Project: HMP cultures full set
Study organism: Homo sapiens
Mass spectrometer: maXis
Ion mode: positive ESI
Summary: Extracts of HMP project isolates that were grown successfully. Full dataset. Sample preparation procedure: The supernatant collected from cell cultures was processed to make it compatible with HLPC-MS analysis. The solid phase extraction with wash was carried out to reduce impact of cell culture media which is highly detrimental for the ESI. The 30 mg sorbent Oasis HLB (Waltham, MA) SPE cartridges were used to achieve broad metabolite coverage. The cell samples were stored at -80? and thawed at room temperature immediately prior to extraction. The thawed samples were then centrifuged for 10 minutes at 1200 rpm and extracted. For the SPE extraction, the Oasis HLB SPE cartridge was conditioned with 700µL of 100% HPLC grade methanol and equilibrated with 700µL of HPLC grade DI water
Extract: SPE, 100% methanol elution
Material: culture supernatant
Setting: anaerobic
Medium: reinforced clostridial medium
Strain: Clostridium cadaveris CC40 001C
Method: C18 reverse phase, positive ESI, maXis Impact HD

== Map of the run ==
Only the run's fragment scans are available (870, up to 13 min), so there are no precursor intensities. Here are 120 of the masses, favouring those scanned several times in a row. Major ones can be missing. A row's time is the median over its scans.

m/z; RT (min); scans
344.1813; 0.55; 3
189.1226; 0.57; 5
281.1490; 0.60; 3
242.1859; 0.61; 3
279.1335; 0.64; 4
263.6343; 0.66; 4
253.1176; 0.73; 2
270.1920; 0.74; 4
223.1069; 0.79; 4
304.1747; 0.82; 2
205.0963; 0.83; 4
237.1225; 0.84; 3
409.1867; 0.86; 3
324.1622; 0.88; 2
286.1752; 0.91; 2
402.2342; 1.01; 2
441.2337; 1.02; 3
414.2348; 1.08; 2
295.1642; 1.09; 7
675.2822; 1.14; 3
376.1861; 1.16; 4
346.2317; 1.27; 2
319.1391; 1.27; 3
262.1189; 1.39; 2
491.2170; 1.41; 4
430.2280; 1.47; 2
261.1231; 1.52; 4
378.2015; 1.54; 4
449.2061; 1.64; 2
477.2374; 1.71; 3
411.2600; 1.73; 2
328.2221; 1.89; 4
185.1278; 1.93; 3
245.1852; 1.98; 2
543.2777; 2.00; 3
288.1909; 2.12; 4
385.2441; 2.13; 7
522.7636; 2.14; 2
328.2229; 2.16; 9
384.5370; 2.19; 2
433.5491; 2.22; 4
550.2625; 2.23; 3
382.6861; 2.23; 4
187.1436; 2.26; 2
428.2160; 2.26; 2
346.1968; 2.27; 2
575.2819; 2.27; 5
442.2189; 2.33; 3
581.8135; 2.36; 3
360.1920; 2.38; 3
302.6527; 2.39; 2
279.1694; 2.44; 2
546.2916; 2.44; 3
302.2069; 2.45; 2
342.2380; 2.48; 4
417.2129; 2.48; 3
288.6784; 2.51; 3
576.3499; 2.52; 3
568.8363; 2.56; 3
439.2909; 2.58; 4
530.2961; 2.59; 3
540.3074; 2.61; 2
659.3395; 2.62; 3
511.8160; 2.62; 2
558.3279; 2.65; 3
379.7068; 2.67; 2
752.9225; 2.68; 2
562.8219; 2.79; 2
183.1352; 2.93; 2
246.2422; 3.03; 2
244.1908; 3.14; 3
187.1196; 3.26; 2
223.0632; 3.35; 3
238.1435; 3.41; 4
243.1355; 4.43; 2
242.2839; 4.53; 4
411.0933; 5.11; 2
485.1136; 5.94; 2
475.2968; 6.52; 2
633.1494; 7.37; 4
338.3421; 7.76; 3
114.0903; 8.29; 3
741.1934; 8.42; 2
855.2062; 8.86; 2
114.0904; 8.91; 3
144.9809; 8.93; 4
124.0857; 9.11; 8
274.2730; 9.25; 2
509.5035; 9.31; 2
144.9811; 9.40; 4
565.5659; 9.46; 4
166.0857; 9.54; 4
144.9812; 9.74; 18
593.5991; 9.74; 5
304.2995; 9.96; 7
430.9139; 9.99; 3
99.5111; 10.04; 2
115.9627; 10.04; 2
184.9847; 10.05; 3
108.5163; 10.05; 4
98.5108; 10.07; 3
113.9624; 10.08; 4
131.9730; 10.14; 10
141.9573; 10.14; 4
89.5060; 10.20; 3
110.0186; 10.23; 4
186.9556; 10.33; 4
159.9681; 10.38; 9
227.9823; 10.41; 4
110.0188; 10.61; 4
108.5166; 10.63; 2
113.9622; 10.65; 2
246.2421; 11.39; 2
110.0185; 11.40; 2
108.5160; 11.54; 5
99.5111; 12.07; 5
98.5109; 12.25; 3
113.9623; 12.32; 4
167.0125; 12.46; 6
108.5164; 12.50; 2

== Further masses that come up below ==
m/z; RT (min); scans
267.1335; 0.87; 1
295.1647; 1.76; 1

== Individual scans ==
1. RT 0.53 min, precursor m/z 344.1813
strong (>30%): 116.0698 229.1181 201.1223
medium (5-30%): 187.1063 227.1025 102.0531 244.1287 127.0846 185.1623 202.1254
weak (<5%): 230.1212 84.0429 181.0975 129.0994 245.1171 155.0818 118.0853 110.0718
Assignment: [M+H]+ of C15H25N3O6; a weak lead is Val-Glu-Pro, CC(C)C(N)C(=O)NC(CCC(=O)O)C(=O)N1CCCC1C(=O)O or something close to it. Class: Carboxylic acids and derivatives.
Peak formulas, by exact mass:
  244.1287 = C10H18N3O4+ (loss of C5H8O2)
  229.1181 = C10H17N2O4+ (loss of C5H9NO2)
  227.1025 = C10H15N2O4+ (loss of C5H11NO2)
  201.1223 = C9H17N2O3+ (loss of C6H9NO3)
  187.1063 = C8H15N2O3+ (loss of C7H11NO3)
  181.0975 = C9H13N2O2+ (loss of C6H13NO4)
  116.0698 = C5H10NO2+
  84.0429 = C4H6NO+

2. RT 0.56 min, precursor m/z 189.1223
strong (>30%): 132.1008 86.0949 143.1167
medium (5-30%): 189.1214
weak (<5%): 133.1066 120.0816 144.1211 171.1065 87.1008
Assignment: [M+H]+ of Gly-Leu (C8H16N2O3); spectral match. C(=O)(O)C(CC(C)C)NC(=O)CN No standard was run, so an isomer is possible.
Peak formulas, by exact mass:
  189.1214 = C8H17N2O3+ precursor
  143.1167 = C7H15N2O+ (loss of CH2O2)
  132.1008 = C6H14NO2+ (loss of C2H3NO)

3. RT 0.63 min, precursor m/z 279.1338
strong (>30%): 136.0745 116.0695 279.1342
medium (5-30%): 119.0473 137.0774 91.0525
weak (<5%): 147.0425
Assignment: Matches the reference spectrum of tyrosyl-proline. Formula C14H18N2O4, ion [M+H]+, structure NC(Cc1ccc(O)cc1)C(=O)N1CCCC1C(=O)O.
Peak formulas, by exact mass:
  279.1342 = C14H19N2O4+ precursor
  147.0425 = C9H7O2+ (loss of C5H12N2O2)
  136.0745 = C8H10NO+ tyrosine immonium
  116.0695 = C5H10NO2+ (*N1CCCC1C(=O)O)

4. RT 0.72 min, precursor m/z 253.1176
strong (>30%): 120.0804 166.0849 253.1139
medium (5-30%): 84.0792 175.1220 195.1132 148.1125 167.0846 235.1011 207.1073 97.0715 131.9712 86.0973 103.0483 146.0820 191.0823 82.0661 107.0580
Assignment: Likely Ser-phe, NC(CO)C(=O)NC(Cc1ccccc1)C(=O)O or a close isomer (C12H16N2O4, [M+H]+).
Peak formulas, by exact mass:
  195.1132 = C10H15N2O2+ (loss of C2H2O2)
  191.0823 = C10H11N2O2+ (loss of C2H6O2)
  175.1220 = C11H15N2+ (loss of CH2O4)
  166.0849 = C9H12NO2+ (loss of C3H5NO2)
  148.1125 = C10H14N+ (loss of C2H3NO4)
  146.0820 = C6H12NO3+ (loss of C6H5NO)
  120.0804 = C8H10N+ (loss of C4H7NO4)
  86.0973 = C5H12N+ (loss of C7H5NO4)
  82.0661 = C5H8N+ (loss of C7H9NO4)

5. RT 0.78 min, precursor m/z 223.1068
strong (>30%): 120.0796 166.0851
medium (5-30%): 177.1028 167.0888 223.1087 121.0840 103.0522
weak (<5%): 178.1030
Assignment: [M+H]+ of Glycyl-L-phenylalanine (C11H14N2O3); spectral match. NCC(=O)NC(Cc1ccccc1)C(=O)O.
Peak formulas, by exact mass:
  223.1087 = C11H15N2O3+ precursor
  177.1028 = C10H13N2O+ (loss of CH2O2)
  166.0851 = C9H12NO2+ (*NC(Cc1ccccc1)C(=O)O)
  120.0796 = C8H10N+ phenylalanine immonium

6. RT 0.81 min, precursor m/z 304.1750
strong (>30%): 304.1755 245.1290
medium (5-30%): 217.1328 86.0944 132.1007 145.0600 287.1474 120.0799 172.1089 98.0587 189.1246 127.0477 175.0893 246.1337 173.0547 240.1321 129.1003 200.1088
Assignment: [M+H]+ of C15H21N5O2; a weak lead is N=C(N)NCCCC1NC(=O)C(Cc2ccccc2)NC1=O or something close to it. Class: Carboxylic acids and derivatives.
Peak formulas, by exact mass:
  304.1755 = C15H22N5O2+ precursor
  287.1474 = C15H19N4O2+ (loss of NH3)
  245.1290 = C14H17N2O2+ (loss of CH5N3)
  217.1328 = C13H17N2O+ (loss of C2H5N3O)
  189.1246 = C11H15N3+•
  172.1089 = C7H14N3O2+ (loss of C8H8N2)
  132.1007 = C6H14NO2+ (loss of C9H8N4)
  120.0799 = C8H10N+ (loss of C7H12N4O2)

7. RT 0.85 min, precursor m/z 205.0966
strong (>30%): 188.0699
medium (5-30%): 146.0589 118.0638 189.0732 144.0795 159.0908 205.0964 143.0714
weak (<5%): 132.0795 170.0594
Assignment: [M+H]+ of Tryptophan (C11H12N2O2); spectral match. NC(Cc1c[nH]c2ccccc12)C(=O)O Could also be O=C(O)CNCc1c[nH]c2ccccc12.
Peak formulas, by exact mass:
  205.0964 = C11H13N2O2+ precursor
  188.0699 = C11H10NO2+ (loss of NH3)
  170.0594 = C11H8NO+ (loss of H2O + NH3)
  159.0908 = C10H11N2+ (loss of CH2O2)
  146.0589 = C9H8NO+ (loss of C2H5NO)
  144.0795 = C10H10N+ (loss of CH3NO2)
  132.0795 = C9H10N+ (loss of C2H3NO2)
  118.0638 = C8H8N+ (loss of C3H5NO2)

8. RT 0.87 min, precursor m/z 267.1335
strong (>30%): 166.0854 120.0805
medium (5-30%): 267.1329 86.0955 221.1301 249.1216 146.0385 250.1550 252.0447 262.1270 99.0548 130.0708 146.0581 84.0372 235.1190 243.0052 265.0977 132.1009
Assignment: [M+H]+ of C13H18N2O4; a weak lead is H-Thr-Phe-OH, CC(O)C(N)C(=O)NC(Cc1ccccc1)C(=O)O or something close to it. Class: Carboxylic acids and derivatives.
Peak formulas, by exact mass:
  267.1329 = C13H19N2O4+ precursor
  249.1216 = C13H17N2O3+ (loss of H2O)
  166.0854 = C9H12NO2+ (loss of C4H7NO2)
  132.1009 = C6H14NO2+ (loss of C7H5NO2)
  120.0805 = C8H10N+ (loss of C5H9NO4)
  99.0548 = C4H7N2O+ (loss of C9H12O3)
  86.0955 = C5H12N+ (loss of C8H7NO4)
Possible structures for C13H18N2O4 [M+H]+ (probability):
  21% H-Thr-Phe-OH, CC(O)C(N)C(=O)NC(Cc1ccccc1)C(=O)O
  79% other

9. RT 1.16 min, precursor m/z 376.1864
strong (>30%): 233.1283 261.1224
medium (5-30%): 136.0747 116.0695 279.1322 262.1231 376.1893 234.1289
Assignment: Likely Pro-Tyr-Pro, O=C(NC(Cc1ccc(O)cc1)C(=O)N1CCCC1C(=O)O)C1CCCN1 or a close isomer (C19H25N3O5, [M+H]+).
Peak formulas, by exact mass:
  376.1893 = C19H26N3O5+ precursor
  279.1322 = C14H19N2O4+ (loss of C5H7NO)
  261.1224 = C14H17N2O3+ (loss of C5H9NO2)
  233.1283 = C13H17N2O2+ (loss of C6H9NO3)
  136.0747 = C8H10NO+
  116.0695 = C5H10NO2+

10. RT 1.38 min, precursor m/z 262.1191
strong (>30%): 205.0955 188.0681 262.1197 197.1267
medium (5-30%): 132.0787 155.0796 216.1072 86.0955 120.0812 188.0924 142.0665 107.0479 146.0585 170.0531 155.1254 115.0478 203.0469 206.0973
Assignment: Likely Glycyl-tryptophan, NCC(=O)NC(Cc1c[nH]c2ccccc12)C(=O)O or a close isomer (C13H15N3O3, [M+H]+).

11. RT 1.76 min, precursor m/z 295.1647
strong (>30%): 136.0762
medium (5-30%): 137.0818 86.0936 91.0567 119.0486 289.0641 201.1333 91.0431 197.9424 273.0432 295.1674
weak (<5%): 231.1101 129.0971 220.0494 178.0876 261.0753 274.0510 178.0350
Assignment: [M+H]+ of C15H22N2O4; a weak lead is H-Tyr-Leu-OH, CC(C)CC(NC(=O)C(N)Cc1ccc(O)cc1)C(=O)O or something close to it. This scan alone may not settle the call.
Peak formulas, by exact mass:
  295.1674 = C15H23N2O4+ precursor
  136.0762 = C8H10NO+ (loss of C7H13NO3)
  119.0486 = C8H7O+ (loss of C7H16N2O3)

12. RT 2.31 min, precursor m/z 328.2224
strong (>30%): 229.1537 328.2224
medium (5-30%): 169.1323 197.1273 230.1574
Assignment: C16H30N3O4+; most likely C16H29N3O4 as [M+H]+. No structure assigned.
Peak formulas, by exact mass:
  328.2224 = C16H30N3O4+ precursor
  229.1537 = C11H21N2O3+ (loss of C5H9NO)
  197.1273 = C10H17N2O2+ (loss of C6H13NO2)
  169.1323 = C9H17N2O+ (loss of C7H13NO3)
Possible structures for C16H29N3O4 [M+H]+ (probability):
  50% Diprotin B, CC(C)CC(NC(=O)C1CCCN1C(=O)C(N)C(C)C)C(=O)O
  31% CCC(C)C(NC(=O)C1CCCN1C(=O)C(N)C(C)C)C(=O)O
  19% other

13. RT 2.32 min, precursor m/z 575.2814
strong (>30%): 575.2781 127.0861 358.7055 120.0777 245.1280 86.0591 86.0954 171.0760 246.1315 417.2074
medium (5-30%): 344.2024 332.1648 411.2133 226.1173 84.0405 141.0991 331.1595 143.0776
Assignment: [M+H]+ of C27H38N6O8; a weak lead is NC(=O)CCC(NC(=O)C1CCCN1C(=O)C1CCCN1C(=O)C(N)Cc1ccccc1)C(=O)NC(CO)C(=O)O or something close to it. This scan alone may not settle the call.
Peak formulas, by exact mass:
  575.2781 = C27H39N6O8+ precursor
  417.2074 = C16H29N6O7+ (loss of C11H10O)
  332.1648 = C22H22NO2+
  331.1595 = C13H23N4O6+
  245.1280 = C14H17N2O2+
  226.1173 = C10H16N3O3+
  171.0760 = C7H11N2O3+
  127.0861 = C6H11N2O+
  86.0954 = C5H12N+
  86.0591 = C4H8NO+

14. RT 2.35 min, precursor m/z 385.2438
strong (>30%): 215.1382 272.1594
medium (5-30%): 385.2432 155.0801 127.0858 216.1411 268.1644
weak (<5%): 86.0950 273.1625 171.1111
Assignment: C18H33N4O5+; most likely C18H32N4O5 as [M+H]+. No structure assigned. Class: Polypeptides.
Peak formulas, by exact mass:
  385.2432 = C18H33N4O5+ precursor
  272.1594 = C12H22N3O4+ (loss of C6H11NO)
  268.1644 = C13H22N3O3+ (loss of C5H11NO2)
  215.1382 = C10H19N2O3+ (loss of C8H14N2O2)
  155.0801 = C7H11N2O2+
  127.0858 = C6H11N2O+
  86.0950 = C5H12N+
Possible structures for C18H32N4O5 [M+H]+ (probability):
  11% CCC(C)C(N)C(=O)NCC(=O)N1CCCC1C(=O)NC(C(=O)O)C(C)C (in silico)
  11% CC(C)CC(N)C(=O)NCC(=O)N1CCCC1C(=O)NC(C(=O)O)C(C)C (in silico)
  78% other

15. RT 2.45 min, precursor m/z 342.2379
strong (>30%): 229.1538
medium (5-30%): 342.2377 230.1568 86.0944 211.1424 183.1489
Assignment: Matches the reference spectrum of diprotin A. Formula C17H31N3O4, ion [M+H]+, structure CCC(C)C(N)C(=O)N1CCCC1C(=O)NC(C(=O)O)C(C)CC. A positional isomer or stereoisomer could give the same spectrum.
Peak formulas, by exact mass:
  342.2377 = C17H32N3O4+ precursor
  229.1538 = C11H21N2O3+ (loss of C6H11NO)
  211.1424 = C11H19N2O2+ (loss of C6H13NO2)
  183.1489 = C10H19N2O+ (loss of C7H13NO3)

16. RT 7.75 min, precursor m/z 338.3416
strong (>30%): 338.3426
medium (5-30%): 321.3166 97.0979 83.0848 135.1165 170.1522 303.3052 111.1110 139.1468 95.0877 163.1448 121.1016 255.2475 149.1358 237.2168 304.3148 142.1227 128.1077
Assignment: Likely the lipid FA 22:1 amide (C22H43NO, [M+H]+).

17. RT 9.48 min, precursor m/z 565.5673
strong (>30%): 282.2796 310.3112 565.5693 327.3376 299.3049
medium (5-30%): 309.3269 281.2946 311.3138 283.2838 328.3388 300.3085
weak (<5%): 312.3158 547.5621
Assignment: Likely N-[2-(hexadecanoylamino)ethyl]octadecanamide, CCCCCCCCCCCCCCCCCC(=O)NCCNC(=O)CCCCCCCCCCCCCCC or a close isomer (C36H72N2O2, [M+H]+). Class: Fatty Acyls.
Peak formulas, by exact mass:
  565.5693 = C36H73N2O2+ precursor
  327.3376 = C20H43N2O+
  310.3112 = C20H40NO+
  309.3269 = C20H41N2+
  299.3049 = C18H39N2O+
  282.2796 = C18H36NO+
  281.2946 = C18H37N2+

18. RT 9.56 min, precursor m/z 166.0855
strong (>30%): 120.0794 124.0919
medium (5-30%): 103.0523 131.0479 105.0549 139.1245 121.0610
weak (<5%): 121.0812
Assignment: Likely Phenylalanine, NC(Cc1ccccc1)C(=O)O (C9H11NO2, [M+H]+). This scan alone may not settle the call.
Peak formulas, by exact mass:
  131.0479 = C9H7O+ (loss of H2O + NH3)
  120.0794 = C8H10N+ phenylalanine immonium
Possible structures for C9H11NO2 [M+H]+ (probability):
  80% Phenylalanine, NC(Cc1ccccc1)C(=O)O
  20% other

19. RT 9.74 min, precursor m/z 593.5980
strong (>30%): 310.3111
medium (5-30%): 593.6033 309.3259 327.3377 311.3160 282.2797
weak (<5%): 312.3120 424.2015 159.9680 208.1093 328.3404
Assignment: Likely CCCCCCCCCCCCCCCCCC(=O)NCCNC(=O)CCCCCCCCCCCCCCCCC or a close isomer (C38H76N2O2, [M+H]+).
Peak formulas, by exact mass:
  327.3377 = C20H43N2O+
  310.3111 = C20H40NO+
  309.3259 = C20H41N2+
  282.2797 = C18H36NO+

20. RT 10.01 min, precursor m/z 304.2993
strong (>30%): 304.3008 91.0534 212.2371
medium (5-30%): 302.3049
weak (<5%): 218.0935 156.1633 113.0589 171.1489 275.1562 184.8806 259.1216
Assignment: Benzododecinium, CCCCCCCCCCCC[N+](C)(C)Cc1ccccc1 or a close isomer (C21H38N, [M]+).
Peak formulas, by exact mass:
  304.3008 = C21H38N+ precursor
  212.2371 = C14H30N+ (loss of C7H8)
  91.0534 = C7H7+

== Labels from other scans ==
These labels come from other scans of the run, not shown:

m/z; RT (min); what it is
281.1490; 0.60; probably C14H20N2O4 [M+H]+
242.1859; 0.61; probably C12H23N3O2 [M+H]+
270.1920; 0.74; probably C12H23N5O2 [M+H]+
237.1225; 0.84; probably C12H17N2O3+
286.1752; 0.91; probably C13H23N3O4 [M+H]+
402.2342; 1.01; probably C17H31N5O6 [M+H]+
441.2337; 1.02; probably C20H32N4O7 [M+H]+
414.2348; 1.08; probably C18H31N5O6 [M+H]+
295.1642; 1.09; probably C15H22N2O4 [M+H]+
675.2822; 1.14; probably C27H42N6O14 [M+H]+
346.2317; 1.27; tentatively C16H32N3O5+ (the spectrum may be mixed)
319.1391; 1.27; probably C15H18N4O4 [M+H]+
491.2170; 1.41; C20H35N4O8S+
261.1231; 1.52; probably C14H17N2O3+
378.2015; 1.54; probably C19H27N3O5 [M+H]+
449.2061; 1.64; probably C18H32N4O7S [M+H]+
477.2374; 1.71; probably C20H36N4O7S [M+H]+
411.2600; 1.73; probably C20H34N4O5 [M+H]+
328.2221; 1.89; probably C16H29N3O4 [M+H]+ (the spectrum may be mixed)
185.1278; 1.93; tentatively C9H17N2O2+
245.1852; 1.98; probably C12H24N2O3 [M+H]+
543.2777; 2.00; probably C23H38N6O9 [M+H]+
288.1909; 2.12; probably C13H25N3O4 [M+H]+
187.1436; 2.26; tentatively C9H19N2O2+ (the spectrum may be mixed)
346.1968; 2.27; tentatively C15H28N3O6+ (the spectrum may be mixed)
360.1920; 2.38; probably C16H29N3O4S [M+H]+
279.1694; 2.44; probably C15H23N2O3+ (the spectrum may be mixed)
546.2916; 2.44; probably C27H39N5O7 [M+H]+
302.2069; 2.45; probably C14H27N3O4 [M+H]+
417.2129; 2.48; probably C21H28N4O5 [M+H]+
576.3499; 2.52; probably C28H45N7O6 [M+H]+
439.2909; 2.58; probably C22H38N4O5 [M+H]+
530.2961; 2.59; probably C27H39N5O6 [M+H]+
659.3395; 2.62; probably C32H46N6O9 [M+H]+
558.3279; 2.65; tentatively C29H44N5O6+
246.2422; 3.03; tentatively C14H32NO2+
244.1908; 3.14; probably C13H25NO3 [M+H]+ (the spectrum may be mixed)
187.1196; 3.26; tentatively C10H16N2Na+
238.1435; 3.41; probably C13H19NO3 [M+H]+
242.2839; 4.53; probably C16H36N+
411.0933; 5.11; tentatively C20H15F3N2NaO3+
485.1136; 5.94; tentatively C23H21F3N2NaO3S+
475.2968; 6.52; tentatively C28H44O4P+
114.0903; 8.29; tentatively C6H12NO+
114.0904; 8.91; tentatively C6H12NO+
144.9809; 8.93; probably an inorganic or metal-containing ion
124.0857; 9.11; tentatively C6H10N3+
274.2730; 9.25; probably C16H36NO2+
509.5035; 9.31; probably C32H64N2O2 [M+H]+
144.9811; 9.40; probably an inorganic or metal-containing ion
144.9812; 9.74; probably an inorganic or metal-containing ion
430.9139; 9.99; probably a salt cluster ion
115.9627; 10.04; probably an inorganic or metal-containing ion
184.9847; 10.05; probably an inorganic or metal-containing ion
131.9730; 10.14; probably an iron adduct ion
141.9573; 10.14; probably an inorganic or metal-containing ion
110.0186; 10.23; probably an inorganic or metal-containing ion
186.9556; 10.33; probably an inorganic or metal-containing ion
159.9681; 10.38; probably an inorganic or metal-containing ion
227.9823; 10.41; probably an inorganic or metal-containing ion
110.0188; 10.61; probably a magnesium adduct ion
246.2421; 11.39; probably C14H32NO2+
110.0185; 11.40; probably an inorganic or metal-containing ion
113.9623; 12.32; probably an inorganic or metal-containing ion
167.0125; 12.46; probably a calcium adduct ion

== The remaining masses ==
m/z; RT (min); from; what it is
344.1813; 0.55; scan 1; tentatively Val-Glu-Pro or an isomer, C15H25N3O6 [M+H]+
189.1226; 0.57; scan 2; putatively Gly-Leu or an isomer, C8H16N2O3 [M+H]+
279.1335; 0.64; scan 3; putatively tyrosyl-proline, C14H18N2O4 [M+H]+
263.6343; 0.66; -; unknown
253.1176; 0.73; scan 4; likely Ser-phe or an isomer, C12H16N2O4 [M+H]+
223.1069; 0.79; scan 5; putatively Glycyl-L-phenylalanine, C11H14N2O3 [M+H]+
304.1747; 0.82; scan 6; tentatively N=C(N)NCCCC1NC(=O)C(Cc2ccccc2)NC1=O or an isomer, C15H21N5O2 [M+H]+
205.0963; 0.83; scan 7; putatively Tryptophan or an isomer, C11H12N2O2 [M+H]+
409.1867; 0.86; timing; probably [2M+H]+ of the molecule that gives 205.0963 (putatively Tryptophan or an isomer)
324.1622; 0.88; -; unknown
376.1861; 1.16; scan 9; likely Pro-Tyr-Pro or an isomer, C19H25N3O5 [M+H]+
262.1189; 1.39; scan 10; likely Glycyl-tryptophan or an isomer, C13H15N3O3 [M+H]+
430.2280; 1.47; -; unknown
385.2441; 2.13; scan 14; probably C18H32N4O5 [M+H]+
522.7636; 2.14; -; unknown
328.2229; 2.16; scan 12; probably C16H29N3O4 [M+H]+
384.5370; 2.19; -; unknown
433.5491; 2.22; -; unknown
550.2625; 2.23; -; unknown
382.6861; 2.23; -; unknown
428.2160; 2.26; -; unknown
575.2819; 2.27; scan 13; tentatively NC(=O)CCC(NC(=O)C1CCCN1C(=O)C1CCCN1C(=O)C(N)Cc1ccccc1)C(=O)NC(CO)C(=O)O or an isomer, C27H38N6O8 [M+H]+
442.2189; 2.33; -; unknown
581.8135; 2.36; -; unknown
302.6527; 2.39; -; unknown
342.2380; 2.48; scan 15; putatively diprotin A or an isomer, C17H31N3O4 [M+H]+
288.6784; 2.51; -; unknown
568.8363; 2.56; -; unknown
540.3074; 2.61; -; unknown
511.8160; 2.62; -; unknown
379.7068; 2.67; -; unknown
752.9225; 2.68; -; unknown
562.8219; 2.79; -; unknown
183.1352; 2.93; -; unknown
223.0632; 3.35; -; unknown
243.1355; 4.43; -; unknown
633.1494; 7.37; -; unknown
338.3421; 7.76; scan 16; likely FA 22:1 amide, C22H43NO [M+H]+, usually a lab contaminant
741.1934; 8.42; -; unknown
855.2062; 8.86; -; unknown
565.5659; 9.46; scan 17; likely N-[2-(hexadecanoylamino)ethyl]octadecanamide or an isomer, C36H72N2O2 [M+H]+, usually a lab contaminant
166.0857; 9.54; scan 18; likely Phenylalanine, C9H11NO2 [M+H]+
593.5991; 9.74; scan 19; likely CCCCCCCCCCCCCCCCCC(=O)NCCNC(=O)CCCCCCCCCCCCCCCCC or an isomer, C38H76N2O2 [M+H]+, usually a lab contaminant
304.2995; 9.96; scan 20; Benzododecinium or an isomer, C21H38N [M]+, usually a lab contaminant
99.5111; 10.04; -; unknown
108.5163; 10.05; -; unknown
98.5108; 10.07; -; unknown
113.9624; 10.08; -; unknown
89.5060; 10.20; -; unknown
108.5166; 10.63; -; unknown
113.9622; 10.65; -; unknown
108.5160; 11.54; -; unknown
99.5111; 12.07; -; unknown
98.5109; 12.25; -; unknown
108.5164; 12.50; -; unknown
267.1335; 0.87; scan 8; tentatively H-Thr-Phe-OH or an isomer, C13H18N2O4 [M+H]+
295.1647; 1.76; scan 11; tentatively H-Tyr-Leu-OH or an isomer, C15H22N2O4 [M+H]+

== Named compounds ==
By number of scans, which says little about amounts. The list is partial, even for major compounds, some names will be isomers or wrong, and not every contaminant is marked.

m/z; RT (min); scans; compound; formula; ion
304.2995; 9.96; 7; Benzododecinium or an isomer, usually a lab contaminant; C21H38N; [M]+
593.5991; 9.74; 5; likely CCCCCCCCCCCCCCCCCC(=O)NCCNC(=O)CCCCCCCCCCCCCCCCC or an isomer, usually a lab contaminant; C38H76N2O2; [M+H]+
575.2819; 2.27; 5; tentatively NC(=O)CCC(NC(=O)C1CCCN1C(=O)C1CCCN1C(=O)C(N)Cc1ccccc1)C(=O)NC(CO)C(=O)O or an isomer; C27H38N6O8; [M+H]+
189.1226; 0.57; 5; putatively Gly-Leu or an isomer; C8H16N2O3; [M+H]+
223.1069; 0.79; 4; putatively Glycyl-L-phenylalanine; C11H14N2O3; [M+H]+
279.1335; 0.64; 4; putatively tyrosyl-proline; C14H18N2O4; [M+H]+
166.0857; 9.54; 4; likely Phenylalanine; C9H11NO2; [M+H]+
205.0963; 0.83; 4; putatively Tryptophan or an isomer; C11H12N2O2; [M+H]+
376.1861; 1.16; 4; likely Pro-Tyr-Pro or an isomer; C19H25N3O5; [M+H]+
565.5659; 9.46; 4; likely N-[2-(hexadecanoylamino)ethyl]octadecanamide or an isomer, usually a lab contaminant; C36H72N2O2; [M+H]+
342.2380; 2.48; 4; putatively diprotin A or an isomer; C17H31N3O4; [M+H]+
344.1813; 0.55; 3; tentatively Val-Glu-Pro or an isomer; C15H25N3O6; [M+H]+
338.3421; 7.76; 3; likely FA 22:1 amide, usually a lab contaminant; C22H43NO; [M+H]+
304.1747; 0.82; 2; tentatively N=C(N)NCCCC1NC(=O)C(Cc2ccccc2)NC1=O or an isomer; C15H21N5O2; [M+H]+
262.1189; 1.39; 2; likely Glycyl-tryptophan or an isomer; C13H15N3O3; [M+H]+
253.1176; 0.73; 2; likely Ser-phe or an isomer; C12H16N2O4; [M+H]+
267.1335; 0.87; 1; tentatively H-Thr-Phe-OH or an isomer; C13H18N2O4; [M+H]+
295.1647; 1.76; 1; tentatively H-Tyr-Leu-OH or an isomer; C15H22N2O4; [M+H]+